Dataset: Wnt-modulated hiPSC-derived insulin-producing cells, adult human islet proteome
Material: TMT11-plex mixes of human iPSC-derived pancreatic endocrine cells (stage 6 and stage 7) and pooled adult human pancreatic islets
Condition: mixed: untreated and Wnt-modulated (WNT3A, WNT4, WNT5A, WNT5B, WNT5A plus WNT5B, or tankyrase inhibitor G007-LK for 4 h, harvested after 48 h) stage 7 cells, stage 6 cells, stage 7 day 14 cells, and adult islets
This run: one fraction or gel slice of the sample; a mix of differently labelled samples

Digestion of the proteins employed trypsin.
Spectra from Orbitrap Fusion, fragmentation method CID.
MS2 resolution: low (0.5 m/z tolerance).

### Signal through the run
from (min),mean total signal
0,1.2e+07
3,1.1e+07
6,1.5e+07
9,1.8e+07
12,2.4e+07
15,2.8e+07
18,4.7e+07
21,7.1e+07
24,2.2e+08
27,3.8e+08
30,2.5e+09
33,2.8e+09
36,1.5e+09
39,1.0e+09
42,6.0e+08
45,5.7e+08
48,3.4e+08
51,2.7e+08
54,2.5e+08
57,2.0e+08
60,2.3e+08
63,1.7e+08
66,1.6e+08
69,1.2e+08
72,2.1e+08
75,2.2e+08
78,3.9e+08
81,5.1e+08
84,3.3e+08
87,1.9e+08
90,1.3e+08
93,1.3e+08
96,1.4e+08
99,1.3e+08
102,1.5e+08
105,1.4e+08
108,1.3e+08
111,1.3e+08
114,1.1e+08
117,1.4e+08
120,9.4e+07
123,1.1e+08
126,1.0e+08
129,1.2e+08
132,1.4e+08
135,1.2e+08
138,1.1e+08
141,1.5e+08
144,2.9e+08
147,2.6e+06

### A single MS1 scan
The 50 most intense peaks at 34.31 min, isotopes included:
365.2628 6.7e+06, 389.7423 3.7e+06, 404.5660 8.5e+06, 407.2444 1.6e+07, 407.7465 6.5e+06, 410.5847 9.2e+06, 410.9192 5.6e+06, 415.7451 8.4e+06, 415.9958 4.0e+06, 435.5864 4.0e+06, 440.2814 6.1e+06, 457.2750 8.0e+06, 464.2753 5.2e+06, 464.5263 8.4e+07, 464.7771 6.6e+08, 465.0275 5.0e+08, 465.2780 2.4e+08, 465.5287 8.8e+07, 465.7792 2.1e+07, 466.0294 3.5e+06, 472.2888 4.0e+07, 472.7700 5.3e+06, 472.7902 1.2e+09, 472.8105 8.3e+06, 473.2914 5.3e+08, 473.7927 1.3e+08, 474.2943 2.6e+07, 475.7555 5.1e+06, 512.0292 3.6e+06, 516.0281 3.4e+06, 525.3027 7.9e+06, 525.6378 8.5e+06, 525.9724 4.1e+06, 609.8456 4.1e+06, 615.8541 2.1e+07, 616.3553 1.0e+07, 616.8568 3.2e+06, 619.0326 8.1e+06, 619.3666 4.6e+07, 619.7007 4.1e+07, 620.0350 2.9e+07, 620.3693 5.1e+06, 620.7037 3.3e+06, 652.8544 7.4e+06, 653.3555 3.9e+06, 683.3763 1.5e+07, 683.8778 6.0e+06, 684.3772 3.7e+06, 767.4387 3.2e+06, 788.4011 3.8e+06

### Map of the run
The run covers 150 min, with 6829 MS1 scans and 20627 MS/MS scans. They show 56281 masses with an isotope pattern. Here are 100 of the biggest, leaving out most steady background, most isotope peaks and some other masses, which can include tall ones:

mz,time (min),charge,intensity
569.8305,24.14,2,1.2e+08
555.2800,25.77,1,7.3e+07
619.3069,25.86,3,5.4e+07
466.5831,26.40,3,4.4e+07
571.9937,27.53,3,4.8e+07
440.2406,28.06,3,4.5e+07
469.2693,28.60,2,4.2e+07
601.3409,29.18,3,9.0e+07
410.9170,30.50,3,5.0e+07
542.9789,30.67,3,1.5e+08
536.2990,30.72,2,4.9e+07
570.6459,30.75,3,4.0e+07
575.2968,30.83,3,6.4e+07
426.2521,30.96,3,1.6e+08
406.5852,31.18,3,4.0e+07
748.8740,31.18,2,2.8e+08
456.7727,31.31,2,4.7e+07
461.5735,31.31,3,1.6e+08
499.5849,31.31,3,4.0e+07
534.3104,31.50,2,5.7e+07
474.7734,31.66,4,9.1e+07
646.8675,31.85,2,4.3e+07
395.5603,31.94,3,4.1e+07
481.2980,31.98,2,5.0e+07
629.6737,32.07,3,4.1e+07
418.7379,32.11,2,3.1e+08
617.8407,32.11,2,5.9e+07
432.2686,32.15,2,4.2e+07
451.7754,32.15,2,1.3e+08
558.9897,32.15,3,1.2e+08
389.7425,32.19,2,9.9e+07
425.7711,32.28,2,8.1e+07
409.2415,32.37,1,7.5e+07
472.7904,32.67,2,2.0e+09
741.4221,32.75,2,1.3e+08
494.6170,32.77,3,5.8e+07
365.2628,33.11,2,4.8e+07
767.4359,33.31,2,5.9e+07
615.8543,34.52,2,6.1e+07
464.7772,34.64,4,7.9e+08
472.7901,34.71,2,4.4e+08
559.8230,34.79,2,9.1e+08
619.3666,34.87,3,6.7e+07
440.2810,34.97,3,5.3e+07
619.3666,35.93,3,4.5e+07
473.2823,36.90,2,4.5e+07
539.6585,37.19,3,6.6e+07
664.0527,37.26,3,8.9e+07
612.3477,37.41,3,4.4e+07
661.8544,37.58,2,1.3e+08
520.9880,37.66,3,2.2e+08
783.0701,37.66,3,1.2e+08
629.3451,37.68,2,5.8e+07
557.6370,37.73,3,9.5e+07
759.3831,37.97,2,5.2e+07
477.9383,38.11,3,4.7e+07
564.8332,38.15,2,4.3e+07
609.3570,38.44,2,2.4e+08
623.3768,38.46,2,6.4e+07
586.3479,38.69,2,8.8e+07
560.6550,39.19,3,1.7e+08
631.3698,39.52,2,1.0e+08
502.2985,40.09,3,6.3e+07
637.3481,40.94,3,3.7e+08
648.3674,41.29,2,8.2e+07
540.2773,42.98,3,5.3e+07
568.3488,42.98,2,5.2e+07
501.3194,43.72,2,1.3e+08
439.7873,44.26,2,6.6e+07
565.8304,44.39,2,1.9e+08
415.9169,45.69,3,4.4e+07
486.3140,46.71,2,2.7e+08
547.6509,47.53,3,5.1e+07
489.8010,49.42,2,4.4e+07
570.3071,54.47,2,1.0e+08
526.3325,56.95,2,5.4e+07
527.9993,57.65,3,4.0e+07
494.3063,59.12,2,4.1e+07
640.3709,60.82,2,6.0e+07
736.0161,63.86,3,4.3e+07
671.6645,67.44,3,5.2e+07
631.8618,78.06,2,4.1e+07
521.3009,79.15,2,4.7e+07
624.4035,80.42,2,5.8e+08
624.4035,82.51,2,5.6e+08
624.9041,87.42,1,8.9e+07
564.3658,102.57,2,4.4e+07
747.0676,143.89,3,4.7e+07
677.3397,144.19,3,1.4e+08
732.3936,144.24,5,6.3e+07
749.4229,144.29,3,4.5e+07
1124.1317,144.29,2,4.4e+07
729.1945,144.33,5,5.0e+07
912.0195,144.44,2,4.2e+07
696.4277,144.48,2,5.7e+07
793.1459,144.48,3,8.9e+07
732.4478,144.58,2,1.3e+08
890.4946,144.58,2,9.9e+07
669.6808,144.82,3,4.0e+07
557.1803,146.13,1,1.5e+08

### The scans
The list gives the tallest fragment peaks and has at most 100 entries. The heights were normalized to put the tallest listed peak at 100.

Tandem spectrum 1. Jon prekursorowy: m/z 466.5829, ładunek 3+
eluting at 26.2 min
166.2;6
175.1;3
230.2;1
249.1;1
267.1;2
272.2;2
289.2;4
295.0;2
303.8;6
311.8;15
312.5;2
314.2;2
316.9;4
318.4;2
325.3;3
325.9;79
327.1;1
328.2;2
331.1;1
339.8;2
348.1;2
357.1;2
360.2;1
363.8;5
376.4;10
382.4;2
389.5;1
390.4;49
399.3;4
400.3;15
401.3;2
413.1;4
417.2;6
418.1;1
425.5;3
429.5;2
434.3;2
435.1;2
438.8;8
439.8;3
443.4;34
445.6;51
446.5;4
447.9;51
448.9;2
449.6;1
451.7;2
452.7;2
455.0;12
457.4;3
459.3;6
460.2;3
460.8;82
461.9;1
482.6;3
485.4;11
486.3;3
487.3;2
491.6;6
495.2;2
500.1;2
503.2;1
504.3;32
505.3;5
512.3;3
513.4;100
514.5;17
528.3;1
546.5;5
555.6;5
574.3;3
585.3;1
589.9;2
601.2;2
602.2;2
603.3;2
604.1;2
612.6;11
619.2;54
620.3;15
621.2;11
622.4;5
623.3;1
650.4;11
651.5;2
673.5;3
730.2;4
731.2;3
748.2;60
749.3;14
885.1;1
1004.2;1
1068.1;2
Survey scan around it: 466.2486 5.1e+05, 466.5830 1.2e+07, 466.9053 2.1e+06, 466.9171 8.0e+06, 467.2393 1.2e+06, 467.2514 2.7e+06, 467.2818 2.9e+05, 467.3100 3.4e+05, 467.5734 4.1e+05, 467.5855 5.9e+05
Candidates, best first:
- [TMT6plex]-LGIHEDSQNR (confident, 99%)
Interpreted peaks: 175.1 = y1 | 289.2 = y2 | 417.2 = y3 | 504.3 = y4 | 619.2 = y5 | 748.2 = y6 | 443.4 = y7 2+ | 400.3 = b2 | 513.4 = b3 | 650.4 = b4 | 325.9 = b4 2+ | 390.4 = b5 2+ | 447.9 = b6 2+ | 612.6 = b9 2+ | 602.2 = y5-NH3 | 485.4 = a3 | 460.8 = parent-H2O 3+ | 401.3 = b2 isotope | 418.1 = y3 isotope | 505.3 = y4 isotope | 514.5 = b3 isotope | 620.3 = y5 isotope | 651.5 = b4 isotope | 749.3 = y6 isotope

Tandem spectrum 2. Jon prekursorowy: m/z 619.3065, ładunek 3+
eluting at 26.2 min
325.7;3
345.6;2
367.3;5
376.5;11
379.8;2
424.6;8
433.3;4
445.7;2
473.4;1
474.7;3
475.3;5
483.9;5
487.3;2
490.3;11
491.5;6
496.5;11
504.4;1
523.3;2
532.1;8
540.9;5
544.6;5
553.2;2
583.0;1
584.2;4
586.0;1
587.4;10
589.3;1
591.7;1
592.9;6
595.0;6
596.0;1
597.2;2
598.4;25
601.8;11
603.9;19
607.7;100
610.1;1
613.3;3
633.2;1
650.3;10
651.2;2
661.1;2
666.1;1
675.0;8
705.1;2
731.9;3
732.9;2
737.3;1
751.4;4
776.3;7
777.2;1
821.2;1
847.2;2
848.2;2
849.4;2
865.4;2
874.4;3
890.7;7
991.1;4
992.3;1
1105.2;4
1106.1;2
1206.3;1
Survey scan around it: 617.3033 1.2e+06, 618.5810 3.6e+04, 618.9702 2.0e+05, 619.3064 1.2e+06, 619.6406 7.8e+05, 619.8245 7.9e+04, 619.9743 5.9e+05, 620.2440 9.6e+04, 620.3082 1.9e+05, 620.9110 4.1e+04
Candidates, best first:
- [TMT6plex]-VDC[Carbamidomethyl]TANTNTC[Carbamidomethyl]NK[TMT6plex] (confident, 99%)
Interpreted peaks: 490.3 = y2 | 650.3 = y3 | 325.7 = y3 2+ | 751.4 = y4 | 865.4 = y5 | 433.3 = y5 2+ | 483.9 = y6 2+ | 540.9 = y7 2+ | 776.3 = b5 | 445.7 = b6 2+ | 496.5 = b7 2+ | 603.9 = b9 2+ | 731.9 = b11-H2O 2+ | 376.5 = y1 or y4 2+ | 651.2 = y3 isotope | 777.2 = b5 isotope

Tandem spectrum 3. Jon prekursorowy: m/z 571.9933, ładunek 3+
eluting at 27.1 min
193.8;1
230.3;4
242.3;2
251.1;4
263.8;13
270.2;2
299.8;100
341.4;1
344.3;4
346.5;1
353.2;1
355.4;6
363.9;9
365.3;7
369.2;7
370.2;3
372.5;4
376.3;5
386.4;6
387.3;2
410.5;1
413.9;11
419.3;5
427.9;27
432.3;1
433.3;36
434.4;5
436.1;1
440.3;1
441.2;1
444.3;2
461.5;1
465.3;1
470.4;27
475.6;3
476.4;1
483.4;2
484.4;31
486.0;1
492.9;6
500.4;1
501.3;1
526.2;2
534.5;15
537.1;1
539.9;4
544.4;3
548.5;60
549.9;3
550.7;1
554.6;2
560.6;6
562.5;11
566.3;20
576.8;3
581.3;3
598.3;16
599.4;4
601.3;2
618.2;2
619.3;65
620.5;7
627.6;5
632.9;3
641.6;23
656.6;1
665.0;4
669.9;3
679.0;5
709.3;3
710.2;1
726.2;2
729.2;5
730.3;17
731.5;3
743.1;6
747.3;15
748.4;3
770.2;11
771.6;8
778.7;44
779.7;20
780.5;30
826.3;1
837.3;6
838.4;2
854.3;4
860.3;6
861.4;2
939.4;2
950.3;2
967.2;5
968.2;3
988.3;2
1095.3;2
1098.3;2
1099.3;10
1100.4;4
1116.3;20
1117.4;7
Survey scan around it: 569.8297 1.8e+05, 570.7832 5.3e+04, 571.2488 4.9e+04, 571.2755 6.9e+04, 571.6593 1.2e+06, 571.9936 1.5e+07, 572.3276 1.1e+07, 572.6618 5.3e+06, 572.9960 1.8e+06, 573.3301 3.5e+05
Candidates, best first:
- [TMT6plex]-RPDQQLQGEGK[TMT6plex] (confident, 99%)
Interpreted peaks: 376.3 = y1 | 433.3 = y2 | 562.5 = y3 | 619.3 = y4 | 747.3 = y5 | 665.0 = y10 2+ | 386.4 = b1 | 598.3 = b3 | 299.8 = b3 2+ | 363.9 = b4 2+ | 854.3 = b5 | 427.9 = b5 2+ | 484.4 = b6 2+ | 548.5 = b7 2+ | 576.8 = b8 2+ | 641.6 = b9 2+ | 669.9 = b10 2+ | 544.4 = y3-H2O | 730.3 = y5-NH3 | 581.3 = b3-NH3 | 566.3 = parent-H2O 3+ | 387.3 = b1 isotope | 434.4 = y2 isotope | 599.4 = b3 isotope | 620.5 = y4 isotope | 731.5 = y5-NH3 isotope | 748.4 = y5 isotope

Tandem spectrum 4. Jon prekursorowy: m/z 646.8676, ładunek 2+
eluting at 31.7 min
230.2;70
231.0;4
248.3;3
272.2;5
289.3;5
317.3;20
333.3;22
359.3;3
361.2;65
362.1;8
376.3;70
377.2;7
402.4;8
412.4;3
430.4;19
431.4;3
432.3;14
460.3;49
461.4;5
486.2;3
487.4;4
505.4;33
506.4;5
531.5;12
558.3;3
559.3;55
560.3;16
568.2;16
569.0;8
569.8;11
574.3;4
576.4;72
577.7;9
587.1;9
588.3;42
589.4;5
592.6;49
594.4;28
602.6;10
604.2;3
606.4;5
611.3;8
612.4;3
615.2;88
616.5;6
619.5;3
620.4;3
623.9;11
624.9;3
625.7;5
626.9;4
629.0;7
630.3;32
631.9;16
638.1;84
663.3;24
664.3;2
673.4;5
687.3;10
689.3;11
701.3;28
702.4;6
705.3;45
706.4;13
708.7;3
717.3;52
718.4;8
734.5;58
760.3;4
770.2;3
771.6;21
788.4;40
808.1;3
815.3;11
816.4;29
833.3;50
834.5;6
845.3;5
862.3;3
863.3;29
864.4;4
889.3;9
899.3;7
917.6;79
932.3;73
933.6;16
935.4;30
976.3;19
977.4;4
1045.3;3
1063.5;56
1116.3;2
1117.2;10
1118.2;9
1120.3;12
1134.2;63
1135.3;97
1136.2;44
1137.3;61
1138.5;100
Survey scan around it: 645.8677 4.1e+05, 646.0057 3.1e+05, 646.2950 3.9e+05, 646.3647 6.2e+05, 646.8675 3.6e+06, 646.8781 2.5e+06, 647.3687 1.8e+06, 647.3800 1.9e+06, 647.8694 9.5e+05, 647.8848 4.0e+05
Candidates, best first:
- [TMT6plex]-MVQEAEK[TMT6plex] (confident, 99%)
Interpreted peaks: 376.3 = y1 | 505.4 = y2 | 576.4 = y3 | 705.3 = y4 | 833.3 = y5 | 361.2 = b1 | 460.3 = b2 | 588.3 = b3 | 717.3 = b4 | 788.4 = b5 | 359.3 = y1-NH3 | 487.4 = y2-H2O | 558.3 = y3-H2O | 816.4 = y5-NH3 | 333.3 = a1 | 432.3 = a2 | 638.1 = parent-H2O 2+ | 362.1 = b1 isotope | 377.2 = y1 isotope | 461.4 = b2 isotope | 506.4 = y2 isotope | 589.4 = b3 isotope | 706.4 = y4 isotope | 718.4 = b4 isotope | 834.5 = y5 isotope

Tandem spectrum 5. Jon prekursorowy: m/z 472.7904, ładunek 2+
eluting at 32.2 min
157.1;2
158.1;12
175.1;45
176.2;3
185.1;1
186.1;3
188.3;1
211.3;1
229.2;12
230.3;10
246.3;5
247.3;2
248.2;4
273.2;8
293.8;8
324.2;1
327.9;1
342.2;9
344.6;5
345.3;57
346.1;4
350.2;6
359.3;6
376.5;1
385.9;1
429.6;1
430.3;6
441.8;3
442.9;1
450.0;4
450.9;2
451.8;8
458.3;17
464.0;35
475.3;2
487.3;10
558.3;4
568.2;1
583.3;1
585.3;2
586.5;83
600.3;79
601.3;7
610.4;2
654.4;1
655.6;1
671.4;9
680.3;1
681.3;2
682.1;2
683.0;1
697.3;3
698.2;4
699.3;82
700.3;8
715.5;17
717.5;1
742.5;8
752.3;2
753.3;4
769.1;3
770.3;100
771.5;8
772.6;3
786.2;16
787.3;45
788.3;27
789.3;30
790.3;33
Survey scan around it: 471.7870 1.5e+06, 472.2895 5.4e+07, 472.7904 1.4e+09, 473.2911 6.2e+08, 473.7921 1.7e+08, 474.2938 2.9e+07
Candidates, best first:
- [TMT6plex]-DIGAIAR (fairly confident, 90%)
- [TMT6plex]-DLGALAR (doubtful, 10%)
Interpreted peaks, taking the likeliest candidate: 175.1 = y1 | 246.3 = y2 | 359.3 = y3 | 600.3 = y6 | 345.3 = b1 | 458.3 = b2 | 586.5 = b4 | 699.3 = b5 | 770.3 = b6 | 158.1 = y1-NH3 | 229.2 = y2-NH3 | 342.2 = y3-NH3 | 681.3 = b5-H2O | 558.3 = a4 | 671.4 = a5 | 742.5 = a6 | 487.3 = y5 or a3 | 464.0 = parent-H2O 2+ | 601.3 = y6 isotope | 700.3 = b5 isotope | 771.5 = b6 isotope

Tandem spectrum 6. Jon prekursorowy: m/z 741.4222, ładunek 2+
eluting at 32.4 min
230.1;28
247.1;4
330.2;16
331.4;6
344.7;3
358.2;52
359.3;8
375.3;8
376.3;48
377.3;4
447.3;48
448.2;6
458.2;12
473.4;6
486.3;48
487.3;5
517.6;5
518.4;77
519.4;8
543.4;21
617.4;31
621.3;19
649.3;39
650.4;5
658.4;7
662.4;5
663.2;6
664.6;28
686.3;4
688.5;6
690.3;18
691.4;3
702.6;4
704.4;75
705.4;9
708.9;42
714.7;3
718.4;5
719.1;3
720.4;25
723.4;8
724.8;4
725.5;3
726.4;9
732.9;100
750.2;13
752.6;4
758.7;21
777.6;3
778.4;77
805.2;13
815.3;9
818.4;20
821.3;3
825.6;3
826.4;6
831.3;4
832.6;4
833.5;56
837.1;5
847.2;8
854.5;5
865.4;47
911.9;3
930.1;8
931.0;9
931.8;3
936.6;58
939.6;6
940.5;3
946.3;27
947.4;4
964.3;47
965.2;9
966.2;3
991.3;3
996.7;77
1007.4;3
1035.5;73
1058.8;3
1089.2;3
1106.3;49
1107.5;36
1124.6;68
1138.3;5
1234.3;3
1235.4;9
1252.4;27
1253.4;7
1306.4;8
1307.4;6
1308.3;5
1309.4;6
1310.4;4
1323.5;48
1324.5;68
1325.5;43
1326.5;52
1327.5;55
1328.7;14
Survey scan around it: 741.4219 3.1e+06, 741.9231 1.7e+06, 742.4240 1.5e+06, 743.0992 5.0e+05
Candidates, best first:
- [TMT6plex]-QQYESVAAK[TMT6plex] (confident, 99%)
Interpreted peaks: 376.3 = y1 | 447.3 = y2 | 518.4 = y3 | 617.4 = y4 | 704.4 = y5 | 833.5 = y6 | 996.7 = y7 | 1124.6 = y8 | 358.2 = b1 | 486.3 = b2 | 649.3 = b3 | 778.4 = b4 | 865.4 = b5 | 1035.5 = b7 | 330.2 = a1 | 458.2 = a2 | 621.3 = a3 | 377.3 = y1 isotope | 448.2 = y2 isotope | 487.3 = b2 isotope | 519.4 = y3 isotope | 650.4 = b3 isotope | 705.4 = y5 isotope

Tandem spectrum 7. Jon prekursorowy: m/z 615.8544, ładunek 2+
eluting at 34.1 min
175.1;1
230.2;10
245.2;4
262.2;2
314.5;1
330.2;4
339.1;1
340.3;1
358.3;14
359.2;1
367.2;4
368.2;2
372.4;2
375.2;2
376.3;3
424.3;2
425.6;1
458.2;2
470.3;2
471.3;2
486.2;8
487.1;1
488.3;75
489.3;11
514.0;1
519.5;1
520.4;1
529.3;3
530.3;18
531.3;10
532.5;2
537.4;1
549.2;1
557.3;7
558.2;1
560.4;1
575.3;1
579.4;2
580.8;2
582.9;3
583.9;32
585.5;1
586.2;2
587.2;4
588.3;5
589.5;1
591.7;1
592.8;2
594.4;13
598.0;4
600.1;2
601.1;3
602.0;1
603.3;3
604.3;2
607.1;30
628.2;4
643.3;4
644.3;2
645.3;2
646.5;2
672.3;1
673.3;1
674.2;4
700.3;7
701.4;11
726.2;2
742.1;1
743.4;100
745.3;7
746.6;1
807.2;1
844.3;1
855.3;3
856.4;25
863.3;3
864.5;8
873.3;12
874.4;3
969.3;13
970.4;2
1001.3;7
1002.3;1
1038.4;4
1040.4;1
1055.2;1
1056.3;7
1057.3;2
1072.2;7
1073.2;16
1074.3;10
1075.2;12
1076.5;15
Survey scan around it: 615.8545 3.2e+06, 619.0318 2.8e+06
Candidates, best first:
- [TMT6plex]-QQAADLISR (confident, 99%)
Interpreted peaks: 375.2 = y3 | 488.3 = y4 | 603.3 = y5 | 674.2 = y6 | 745.3 = y7 | 873.3 = y8 | 358.3 = b1 | 486.2 = b2 | 557.3 = b3 | 628.2 = b4 | 743.4 = b5 | 856.4 = b6 | 470.3 = y4-H2O | 471.3 = y4-NH3 | 855.3 = y8-H2O | 330.2 = a1 | 529.3 = a3 | 607.1 = parent-H2O 2+ | 359.2 = b1 isotope | 487.1 = b2 isotope | 489.3 = y4 isotope | 558.2 = b3 isotope | 874.4 = y8 isotope

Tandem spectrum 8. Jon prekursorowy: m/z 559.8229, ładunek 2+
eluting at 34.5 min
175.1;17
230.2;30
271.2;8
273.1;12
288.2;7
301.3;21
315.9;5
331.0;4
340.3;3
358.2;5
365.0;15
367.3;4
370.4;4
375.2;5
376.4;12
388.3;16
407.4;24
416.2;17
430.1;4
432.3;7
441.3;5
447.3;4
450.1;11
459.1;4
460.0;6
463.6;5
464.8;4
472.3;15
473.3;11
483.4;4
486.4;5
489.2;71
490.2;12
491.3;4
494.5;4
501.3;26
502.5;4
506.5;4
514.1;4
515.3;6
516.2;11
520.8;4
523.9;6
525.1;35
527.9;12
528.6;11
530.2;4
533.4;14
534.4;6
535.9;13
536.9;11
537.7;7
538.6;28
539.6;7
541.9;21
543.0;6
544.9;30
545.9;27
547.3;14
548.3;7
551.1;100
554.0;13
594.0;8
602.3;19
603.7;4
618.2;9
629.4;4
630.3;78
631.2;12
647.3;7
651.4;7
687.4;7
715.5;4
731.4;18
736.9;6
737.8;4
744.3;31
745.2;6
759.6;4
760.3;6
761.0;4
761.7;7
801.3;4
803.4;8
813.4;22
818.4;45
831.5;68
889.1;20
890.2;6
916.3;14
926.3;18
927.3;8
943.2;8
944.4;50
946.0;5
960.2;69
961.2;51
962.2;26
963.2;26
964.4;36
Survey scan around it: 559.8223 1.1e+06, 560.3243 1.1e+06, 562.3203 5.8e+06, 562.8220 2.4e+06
Candidates, best first:
- [TMT6plex]-ASLENSLR (confident, 99%)
Interpreted peaks: 175.1 = y1 | 288.2 = y2 | 375.2 = y3 | 489.2 = y4 | 618.2 = y5 | 731.4 = y6 | 818.4 = y7 | 301.3 = b1 | 388.3 = b2 | 501.3 = b3 | 630.3 = b4 | 744.3 = b5 | 831.5 = b6 | 944.4 = b7 | 271.2 = y2-NH3 | 358.2 = y3-NH3 | 472.3 = y4-NH3 | 801.3 = y7-NH3 | 483.4 = b3-H2O | 813.4 = b6-H2O | 273.1 = a1 | 551.1 = parent-H2O 2+ | 490.2 = y4 isotope | 502.5 = b3 isotope | 631.2 = b4 isotope | 745.2 = b5 isotope

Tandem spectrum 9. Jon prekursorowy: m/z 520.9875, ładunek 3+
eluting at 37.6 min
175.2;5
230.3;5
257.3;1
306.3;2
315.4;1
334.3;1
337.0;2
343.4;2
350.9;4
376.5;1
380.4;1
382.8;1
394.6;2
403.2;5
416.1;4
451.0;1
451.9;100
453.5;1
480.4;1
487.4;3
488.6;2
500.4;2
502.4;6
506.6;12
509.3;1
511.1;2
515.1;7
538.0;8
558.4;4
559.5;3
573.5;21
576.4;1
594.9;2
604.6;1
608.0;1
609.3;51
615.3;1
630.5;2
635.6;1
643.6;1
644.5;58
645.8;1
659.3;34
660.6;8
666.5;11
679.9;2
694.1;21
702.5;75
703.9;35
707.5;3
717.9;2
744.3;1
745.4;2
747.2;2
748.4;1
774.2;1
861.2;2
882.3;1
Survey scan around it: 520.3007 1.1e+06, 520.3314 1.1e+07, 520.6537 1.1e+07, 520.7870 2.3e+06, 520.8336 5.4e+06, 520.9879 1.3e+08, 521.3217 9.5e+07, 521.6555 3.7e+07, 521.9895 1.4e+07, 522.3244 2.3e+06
Candidates, best first:
- [TMT6plex]-LK[TMT6plex]SDTAAAAVR (confident, 99%)
Interpreted peaks: 175.2 = y1 | 416.1 = y4 | 487.4 = y5 | 558.4 = y6 | 659.3 = y7 | 350.9 = b2 2+ | 451.9 = b4 2+ | 502.4 = b5 2+ | 538.0 = b6 2+ | 573.5 = b7 2+ | 609.3 = b8 2+ | 644.5 = b9 2+ | 694.1 = b10 2+ | 515.1 = parent-H2O 3+

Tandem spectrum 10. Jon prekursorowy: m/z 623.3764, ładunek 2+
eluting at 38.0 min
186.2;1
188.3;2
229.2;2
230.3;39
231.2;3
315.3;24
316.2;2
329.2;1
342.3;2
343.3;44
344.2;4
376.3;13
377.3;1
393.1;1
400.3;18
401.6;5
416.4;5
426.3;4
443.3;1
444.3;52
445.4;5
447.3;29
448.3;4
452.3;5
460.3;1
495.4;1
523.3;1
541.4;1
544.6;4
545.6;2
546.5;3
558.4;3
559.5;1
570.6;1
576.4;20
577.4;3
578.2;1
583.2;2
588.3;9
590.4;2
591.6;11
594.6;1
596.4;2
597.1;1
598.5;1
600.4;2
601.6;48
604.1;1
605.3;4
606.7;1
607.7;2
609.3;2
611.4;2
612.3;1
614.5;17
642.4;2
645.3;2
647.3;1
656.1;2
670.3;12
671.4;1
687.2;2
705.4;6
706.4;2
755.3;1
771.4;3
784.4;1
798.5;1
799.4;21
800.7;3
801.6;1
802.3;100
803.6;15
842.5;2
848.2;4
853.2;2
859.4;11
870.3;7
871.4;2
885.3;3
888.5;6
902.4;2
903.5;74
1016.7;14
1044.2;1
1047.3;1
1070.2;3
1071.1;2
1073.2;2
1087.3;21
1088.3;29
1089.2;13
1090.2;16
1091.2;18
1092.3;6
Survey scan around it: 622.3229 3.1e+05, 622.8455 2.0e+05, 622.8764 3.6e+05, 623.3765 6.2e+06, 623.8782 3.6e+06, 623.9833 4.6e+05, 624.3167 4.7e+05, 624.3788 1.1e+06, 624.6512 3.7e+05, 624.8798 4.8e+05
Candidates, best first:
- [TMT6plex]-ITPEEAK[TMT6plex] (confident, 99%)
Interpreted peaks: 376.3 = y1 | 447.3 = y2 | 576.4 = y3 | 705.4 = y4 | 802.3 = y5 | 401.6 = y5 2+ | 903.5 = y6 | 452.3 = y6 2+ | 343.3 = b1 | 444.3 = b2 | 670.3 = b4 | 799.4 = b5 | 558.4 = y3-H2O | 426.3 = b2-H2O | 315.3 = a1 | 416.4 = a2 | 771.4 = a5 | 614.5 = parent-H2O 2+ | 377.3 = y1 isotope | 445.4 = b2 isotope | 448.3 = y2 isotope | 559.5 = y3-H2O isotope | 577.4 = y3 isotope | 671.4 = b4 isotope | 706.4 = y4 isotope

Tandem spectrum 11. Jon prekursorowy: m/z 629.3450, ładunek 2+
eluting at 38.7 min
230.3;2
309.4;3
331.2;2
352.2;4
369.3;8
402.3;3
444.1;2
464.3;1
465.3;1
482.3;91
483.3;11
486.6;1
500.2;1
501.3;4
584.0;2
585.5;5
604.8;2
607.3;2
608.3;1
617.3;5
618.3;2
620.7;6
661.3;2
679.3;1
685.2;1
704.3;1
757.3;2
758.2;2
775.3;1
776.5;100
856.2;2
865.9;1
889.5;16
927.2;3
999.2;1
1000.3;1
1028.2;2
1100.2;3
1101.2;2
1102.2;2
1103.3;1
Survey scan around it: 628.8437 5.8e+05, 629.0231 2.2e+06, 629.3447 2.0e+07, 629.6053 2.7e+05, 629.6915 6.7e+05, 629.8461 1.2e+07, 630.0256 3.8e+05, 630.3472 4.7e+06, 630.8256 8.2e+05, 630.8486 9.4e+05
Candidates, best first:
- [TMT6plex]-TAVC[Carbamidomethyl]DIPPR (confident, 99%)
Interpreted peaks: 369.3 = y3 | 482.3 = y4 | 856.2 = y7 | 331.2 = b1 | 402.3 = b2 | 501.3 = b3 | 776.5 = b5 | 889.5 = b6 | 352.2 = y3-NH3

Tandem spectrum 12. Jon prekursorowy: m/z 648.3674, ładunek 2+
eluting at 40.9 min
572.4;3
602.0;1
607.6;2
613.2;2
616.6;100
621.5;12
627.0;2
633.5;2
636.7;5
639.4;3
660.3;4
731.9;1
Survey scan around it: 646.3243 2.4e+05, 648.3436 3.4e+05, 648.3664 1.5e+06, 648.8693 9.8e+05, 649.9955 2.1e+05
Candidates, best first:
- [TMT6plex]-SEVDM[Oxidation]LK[TMT6plex] (tentative, 60%)
Interpreted peaks: 660.3 = b4 | 639.4 = parent-H2O 2+

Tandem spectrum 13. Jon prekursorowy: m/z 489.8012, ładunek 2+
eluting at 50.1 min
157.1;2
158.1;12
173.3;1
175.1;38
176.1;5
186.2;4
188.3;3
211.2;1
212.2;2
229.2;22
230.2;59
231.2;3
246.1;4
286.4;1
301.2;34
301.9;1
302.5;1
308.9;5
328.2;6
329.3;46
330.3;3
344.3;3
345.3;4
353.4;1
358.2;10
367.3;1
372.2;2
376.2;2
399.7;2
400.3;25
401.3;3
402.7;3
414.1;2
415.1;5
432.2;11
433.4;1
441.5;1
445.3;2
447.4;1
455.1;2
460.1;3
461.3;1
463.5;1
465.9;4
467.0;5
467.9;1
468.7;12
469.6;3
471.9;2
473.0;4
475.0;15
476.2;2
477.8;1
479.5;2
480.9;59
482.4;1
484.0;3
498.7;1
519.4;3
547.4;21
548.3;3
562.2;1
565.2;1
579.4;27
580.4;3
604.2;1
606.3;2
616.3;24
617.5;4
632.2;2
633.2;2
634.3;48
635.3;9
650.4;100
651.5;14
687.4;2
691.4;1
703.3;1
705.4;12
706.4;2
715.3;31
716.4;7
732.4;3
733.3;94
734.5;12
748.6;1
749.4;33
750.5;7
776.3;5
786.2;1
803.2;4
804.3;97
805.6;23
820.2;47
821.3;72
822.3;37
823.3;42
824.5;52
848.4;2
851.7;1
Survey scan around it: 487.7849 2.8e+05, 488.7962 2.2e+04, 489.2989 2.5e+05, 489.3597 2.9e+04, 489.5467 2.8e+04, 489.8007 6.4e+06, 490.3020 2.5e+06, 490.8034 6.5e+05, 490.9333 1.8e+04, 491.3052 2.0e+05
Candidates, best first:
- [TMT6plex]-VAFSVAR (confident, 99%)
Interpreted peaks: 175.1 = y1 | 246.1 = y2 | 345.3 = y3 | 432.2 = y4 | 579.4 = y5 | 650.4 = y6 | 329.3 = b1 | 400.3 = b2 | 547.4 = b3 | 634.3 = b4 | 733.3 = b5 | 157.1 = y1-H2O | 158.1 = y1-NH3 | 229.2 = y2-NH3 | 328.2 = y3-NH3 | 616.3 = b4-H2O | 301.2 = a1 | 372.2 = a2 | 519.4 = a3 | 480.9 = parent-H2O 2+ | 401.3 = b2 isotope | 433.4 = y4 isotope | 548.3 = b3 isotope | 580.4 = y5 isotope | 617.5 = b4-H2O isotope | 635.3 = b4 isotope | 651.5 = y6 isotope | 734.5 = b5 isotope

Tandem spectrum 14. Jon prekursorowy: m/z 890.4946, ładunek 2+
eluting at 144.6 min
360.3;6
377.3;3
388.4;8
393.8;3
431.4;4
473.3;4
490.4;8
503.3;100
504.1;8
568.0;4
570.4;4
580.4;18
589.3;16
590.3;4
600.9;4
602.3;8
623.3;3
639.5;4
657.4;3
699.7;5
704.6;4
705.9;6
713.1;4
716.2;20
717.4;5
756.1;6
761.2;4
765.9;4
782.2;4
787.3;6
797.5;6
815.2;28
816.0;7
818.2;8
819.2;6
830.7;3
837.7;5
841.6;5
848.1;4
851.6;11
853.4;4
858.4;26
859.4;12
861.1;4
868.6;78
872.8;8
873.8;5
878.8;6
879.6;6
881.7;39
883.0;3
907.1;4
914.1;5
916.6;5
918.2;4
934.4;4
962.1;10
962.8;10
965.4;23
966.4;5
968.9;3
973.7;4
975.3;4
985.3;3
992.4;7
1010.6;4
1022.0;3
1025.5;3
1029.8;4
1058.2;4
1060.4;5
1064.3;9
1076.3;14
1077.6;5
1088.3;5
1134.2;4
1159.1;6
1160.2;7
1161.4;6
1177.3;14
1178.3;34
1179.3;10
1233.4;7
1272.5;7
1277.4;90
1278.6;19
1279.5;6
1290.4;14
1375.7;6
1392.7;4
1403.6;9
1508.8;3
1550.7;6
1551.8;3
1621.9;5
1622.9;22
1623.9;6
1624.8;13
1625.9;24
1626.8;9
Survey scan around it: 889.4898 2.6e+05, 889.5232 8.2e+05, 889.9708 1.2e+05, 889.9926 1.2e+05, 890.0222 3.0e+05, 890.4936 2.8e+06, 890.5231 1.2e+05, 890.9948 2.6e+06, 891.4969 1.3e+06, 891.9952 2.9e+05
Candidates, best first:
- [TMT6plex]-GTDVNVFNTILTTR (confident, 99%)
Interpreted peaks: 818.2 = y7 | 965.4 = y8 | 1064.3 = y9 | 1178.3 = y10 | 1277.4 = y11 | 503.3 = b3 | 602.3 = b4 | 716.2 = b5 | 815.2 = b6 | 962.1 = b7 | 1076.3 = b8 | 1177.3 = b9 | 1290.4 = b10 | 1403.6 = b11 | 1272.5 = b10-H2O | 787.3 = a6 | 504.1 = b3 isotope | 717.4 = b5 isotope | 816.0 = b6 isotope | 966.4 = y8 isotope | 1179.3 = y10 isotope | 1278.6 = y11 isotope

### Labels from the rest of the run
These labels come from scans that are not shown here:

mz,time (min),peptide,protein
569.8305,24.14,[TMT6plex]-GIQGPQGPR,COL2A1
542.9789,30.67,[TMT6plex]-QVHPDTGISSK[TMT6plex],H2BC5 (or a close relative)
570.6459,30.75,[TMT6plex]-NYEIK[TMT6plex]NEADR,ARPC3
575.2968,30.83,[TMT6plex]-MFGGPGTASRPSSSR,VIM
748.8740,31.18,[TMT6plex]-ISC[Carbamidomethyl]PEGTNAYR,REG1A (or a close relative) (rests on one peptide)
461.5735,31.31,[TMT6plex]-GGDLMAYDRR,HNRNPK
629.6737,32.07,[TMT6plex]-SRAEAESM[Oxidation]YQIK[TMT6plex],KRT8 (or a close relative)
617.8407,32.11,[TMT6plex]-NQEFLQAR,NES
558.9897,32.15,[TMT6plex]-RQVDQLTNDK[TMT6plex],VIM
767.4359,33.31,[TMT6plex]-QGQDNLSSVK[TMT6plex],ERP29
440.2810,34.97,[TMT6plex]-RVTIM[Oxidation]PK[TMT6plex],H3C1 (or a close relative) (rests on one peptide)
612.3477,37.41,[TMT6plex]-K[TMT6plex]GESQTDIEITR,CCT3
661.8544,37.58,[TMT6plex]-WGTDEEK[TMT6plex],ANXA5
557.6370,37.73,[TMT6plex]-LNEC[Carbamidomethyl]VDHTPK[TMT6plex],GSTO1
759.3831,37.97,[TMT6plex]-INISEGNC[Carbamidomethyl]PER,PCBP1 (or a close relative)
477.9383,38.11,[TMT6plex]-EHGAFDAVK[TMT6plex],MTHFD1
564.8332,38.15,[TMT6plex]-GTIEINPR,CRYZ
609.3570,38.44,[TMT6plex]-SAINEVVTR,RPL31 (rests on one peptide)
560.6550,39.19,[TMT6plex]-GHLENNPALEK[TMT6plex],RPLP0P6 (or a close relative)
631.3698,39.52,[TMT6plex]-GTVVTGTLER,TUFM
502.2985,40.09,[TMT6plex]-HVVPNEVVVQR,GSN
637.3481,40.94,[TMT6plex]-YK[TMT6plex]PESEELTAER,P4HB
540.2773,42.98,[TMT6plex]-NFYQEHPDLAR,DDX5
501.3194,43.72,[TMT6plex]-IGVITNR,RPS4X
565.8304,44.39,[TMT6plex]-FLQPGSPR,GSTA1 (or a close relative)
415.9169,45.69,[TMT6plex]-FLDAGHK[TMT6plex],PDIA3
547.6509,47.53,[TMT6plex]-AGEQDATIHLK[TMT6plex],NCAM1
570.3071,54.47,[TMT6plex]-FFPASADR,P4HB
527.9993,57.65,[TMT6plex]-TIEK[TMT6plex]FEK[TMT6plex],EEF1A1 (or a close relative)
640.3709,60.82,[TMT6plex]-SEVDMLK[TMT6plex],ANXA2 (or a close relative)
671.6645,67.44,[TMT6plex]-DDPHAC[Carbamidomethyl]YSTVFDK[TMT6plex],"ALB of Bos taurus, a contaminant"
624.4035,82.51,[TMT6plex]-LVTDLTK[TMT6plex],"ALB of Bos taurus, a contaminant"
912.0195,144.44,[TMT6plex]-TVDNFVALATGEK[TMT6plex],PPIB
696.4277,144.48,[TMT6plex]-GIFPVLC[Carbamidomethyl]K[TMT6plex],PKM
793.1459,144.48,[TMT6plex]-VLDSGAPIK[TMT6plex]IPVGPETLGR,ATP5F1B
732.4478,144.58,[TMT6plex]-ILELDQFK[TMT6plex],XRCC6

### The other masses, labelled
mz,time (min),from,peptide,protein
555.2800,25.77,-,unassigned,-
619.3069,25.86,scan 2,[TMT6plex]-VDC[Carbamidomethyl]TANTNTC[Carbamidomethyl]NK[TMT6plex],PDIA3
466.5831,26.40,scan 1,[TMT6plex]-LGIHEDSQNR,HSP90AA1
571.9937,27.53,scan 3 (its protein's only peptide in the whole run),[TMT6plex]-RPDQQLQGEGK[TMT6plex],SERBP1 (rests on one peptide)
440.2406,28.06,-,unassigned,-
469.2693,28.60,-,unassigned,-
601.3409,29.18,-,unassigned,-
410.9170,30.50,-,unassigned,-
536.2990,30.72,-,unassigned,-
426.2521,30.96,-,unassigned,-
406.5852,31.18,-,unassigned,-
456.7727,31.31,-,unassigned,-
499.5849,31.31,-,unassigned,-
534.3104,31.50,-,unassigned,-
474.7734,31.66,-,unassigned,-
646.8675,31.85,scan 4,[TMT6plex]-MVQEAEK[TMT6plex],HSPA1A (or a close relative)
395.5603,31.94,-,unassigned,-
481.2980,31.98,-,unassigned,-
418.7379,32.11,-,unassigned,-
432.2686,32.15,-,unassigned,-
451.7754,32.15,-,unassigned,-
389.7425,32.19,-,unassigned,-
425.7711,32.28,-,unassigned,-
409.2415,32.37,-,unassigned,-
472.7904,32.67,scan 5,[TMT6plex]-DIGAIAR,DPYSL5 (or a close relative)
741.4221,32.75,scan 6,[TMT6plex]-QQYESVAAK[TMT6plex],VIM
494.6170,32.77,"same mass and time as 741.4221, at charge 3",[TMT6plex]-QQYESVAAK[TMT6plex],VIM
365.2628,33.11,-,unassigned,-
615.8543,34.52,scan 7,[TMT6plex]-QQAADLISR,SF3B1
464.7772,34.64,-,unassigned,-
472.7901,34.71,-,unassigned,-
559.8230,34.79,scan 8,[TMT6plex]-ASLENSLR,KRT18 (or a close relative)
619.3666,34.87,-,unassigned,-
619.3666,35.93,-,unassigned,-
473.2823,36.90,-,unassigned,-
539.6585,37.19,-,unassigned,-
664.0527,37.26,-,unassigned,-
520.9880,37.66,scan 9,[TMT6plex]-LK[TMT6plex]SDTAAAAVR,UBA1
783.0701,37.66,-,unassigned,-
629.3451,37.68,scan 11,[TMT6plex]-TAVC[Carbamidomethyl]DIPPR,TUBB2A (or a close relative)
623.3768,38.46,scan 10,[TMT6plex]-ITPEEAK[TMT6plex],RPS4X
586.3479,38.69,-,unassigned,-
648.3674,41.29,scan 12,[TMT6plex]-SEVDM[Oxidation]LK[TMT6plex] (uncertain),"ANXA2 (or a close relative), if the peptide is right"
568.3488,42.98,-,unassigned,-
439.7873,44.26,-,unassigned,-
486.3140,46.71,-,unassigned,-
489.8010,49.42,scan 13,[TMT6plex]-VAFSVAR,RPL3
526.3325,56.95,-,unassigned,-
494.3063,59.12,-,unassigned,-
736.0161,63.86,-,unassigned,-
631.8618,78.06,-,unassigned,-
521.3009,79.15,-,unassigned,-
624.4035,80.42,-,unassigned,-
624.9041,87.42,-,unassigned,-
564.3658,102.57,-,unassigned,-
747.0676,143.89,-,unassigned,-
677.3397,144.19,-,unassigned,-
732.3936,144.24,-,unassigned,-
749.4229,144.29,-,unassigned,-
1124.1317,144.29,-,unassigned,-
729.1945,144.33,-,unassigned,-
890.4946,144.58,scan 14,[TMT6plex]-GTDVNVFNTILTTR,ANXA1
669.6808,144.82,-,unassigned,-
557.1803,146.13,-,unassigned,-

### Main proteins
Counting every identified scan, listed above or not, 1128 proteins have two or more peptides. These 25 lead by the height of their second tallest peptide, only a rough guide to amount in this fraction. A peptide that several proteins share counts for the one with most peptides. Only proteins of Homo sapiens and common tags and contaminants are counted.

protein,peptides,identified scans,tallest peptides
"Vimentin (VIM, P08670)",11,18,1.3e+08 1.2e+08 6.4e+07
"Protein disulfide-isomerase (P4HB, P07237)",5,8,3.7e+08 1.0e+08 5.0e+06
"Small ribosomal subunit protein eS4, X isoform (RPS4X, P62701)",4,4,1.3e+08 6.4e+07 1.1e+05
"Albumin (ALB, P02769, Bos taurus), a common contaminant",17,57,5.6e+08 5.2e+07 1.8e+07
"Protein disulfide-isomerase A3 (PDIA3, P30101)",9,13,5.4e+07 4.4e+07 6.3e+06
"Elongation factor 1-alpha 1 (EEF1A1, P68104) (or a close relative)",6,13,1.0e+08 4.0e+07 2.4e+07
"Annexin A2 (ANXA2, P07355) (or a close relative)",6,22,8.2e+07 3.7e+07 1.9e+07
"Heat shock 70 kDa protein 1A (HSPA1A, P0DMV8)",9,15,4.3e+07 3.5e+07 2.4e+07
"ATP-dependent RNA helicase A (DHX9, Q08211)",8,14,2.5e+07 2.4e+07 9.4e+06
"X-ray repair cross-complementing protein 6 (XRCC6, P12956)",5,5,1.3e+08 2.4e+07 9.8e+05
"Fatty acid synthase (FASN, P49327)",12,16,2.6e+07 2.2e+07 6.6e+06
"Poly(rC)-binding protein 1 (PCBP1, Q15365)",2,2,5.2e+07 2.1e+07
"Actin, cytoplasmic 2 (ACTG1, P63261) (or a close relative)",12,35,2.4e+07 1.9e+07 1.2e+07
"Small ribosomal subunit protein uS7 (RPS5, P46782)",4,9,3.3e+07 1.9e+07 4.4e+06
"Phosphoglycerate kinase 1 (PGK1, P00558)",7,14,2.8e+07 1.8e+07 1.1e+07
"Eukaryotic translation initiation factor 3 subunit A (EIF3A, Q14152)",4,5,3.5e+07 1.8e+07 1.4e+05
"Heat shock protein HSP 90-alpha (HSP90AA1, P07900)",13,22,4.4e+07 1.7e+07 1.3e+07
"Elongation factor 2 (EEF2, P13639)",7,20,8.9e+07 1.7e+07 4.4e+06
"Heat shock protein HSP 90-beta (HSP90AB1, P08238)",4,6,3.5e+07 1.7e+07 1.0e+06
"ATP synthase F(1) complex subunit beta, mitochondrial (ATP5F1B, P06576)",3,6,8.9e+07 1.7e+07 1.9e+05
"Myosin-9 (MYH9, P35579)",18,31,2.1e+07 1.6e+07 1.1e+07
"Histone H2A type 1-B/E (H2AC4, P04908) (or a close relative)",3,7,1.1e+08 1.6e+07 1.1e+06
"Stathmin (STMN1, P16949)",5,7,2.2e+07 1.4e+07 1.2e+06
"Fascin (FSCN1, Q16658)",5,5,1.5e+07 1.4e+07 1.9e+06
"Membrane-associated progesterone receptor component 1 (PGRMC1, O00264)",2,2,4.5e+07 1.4e+07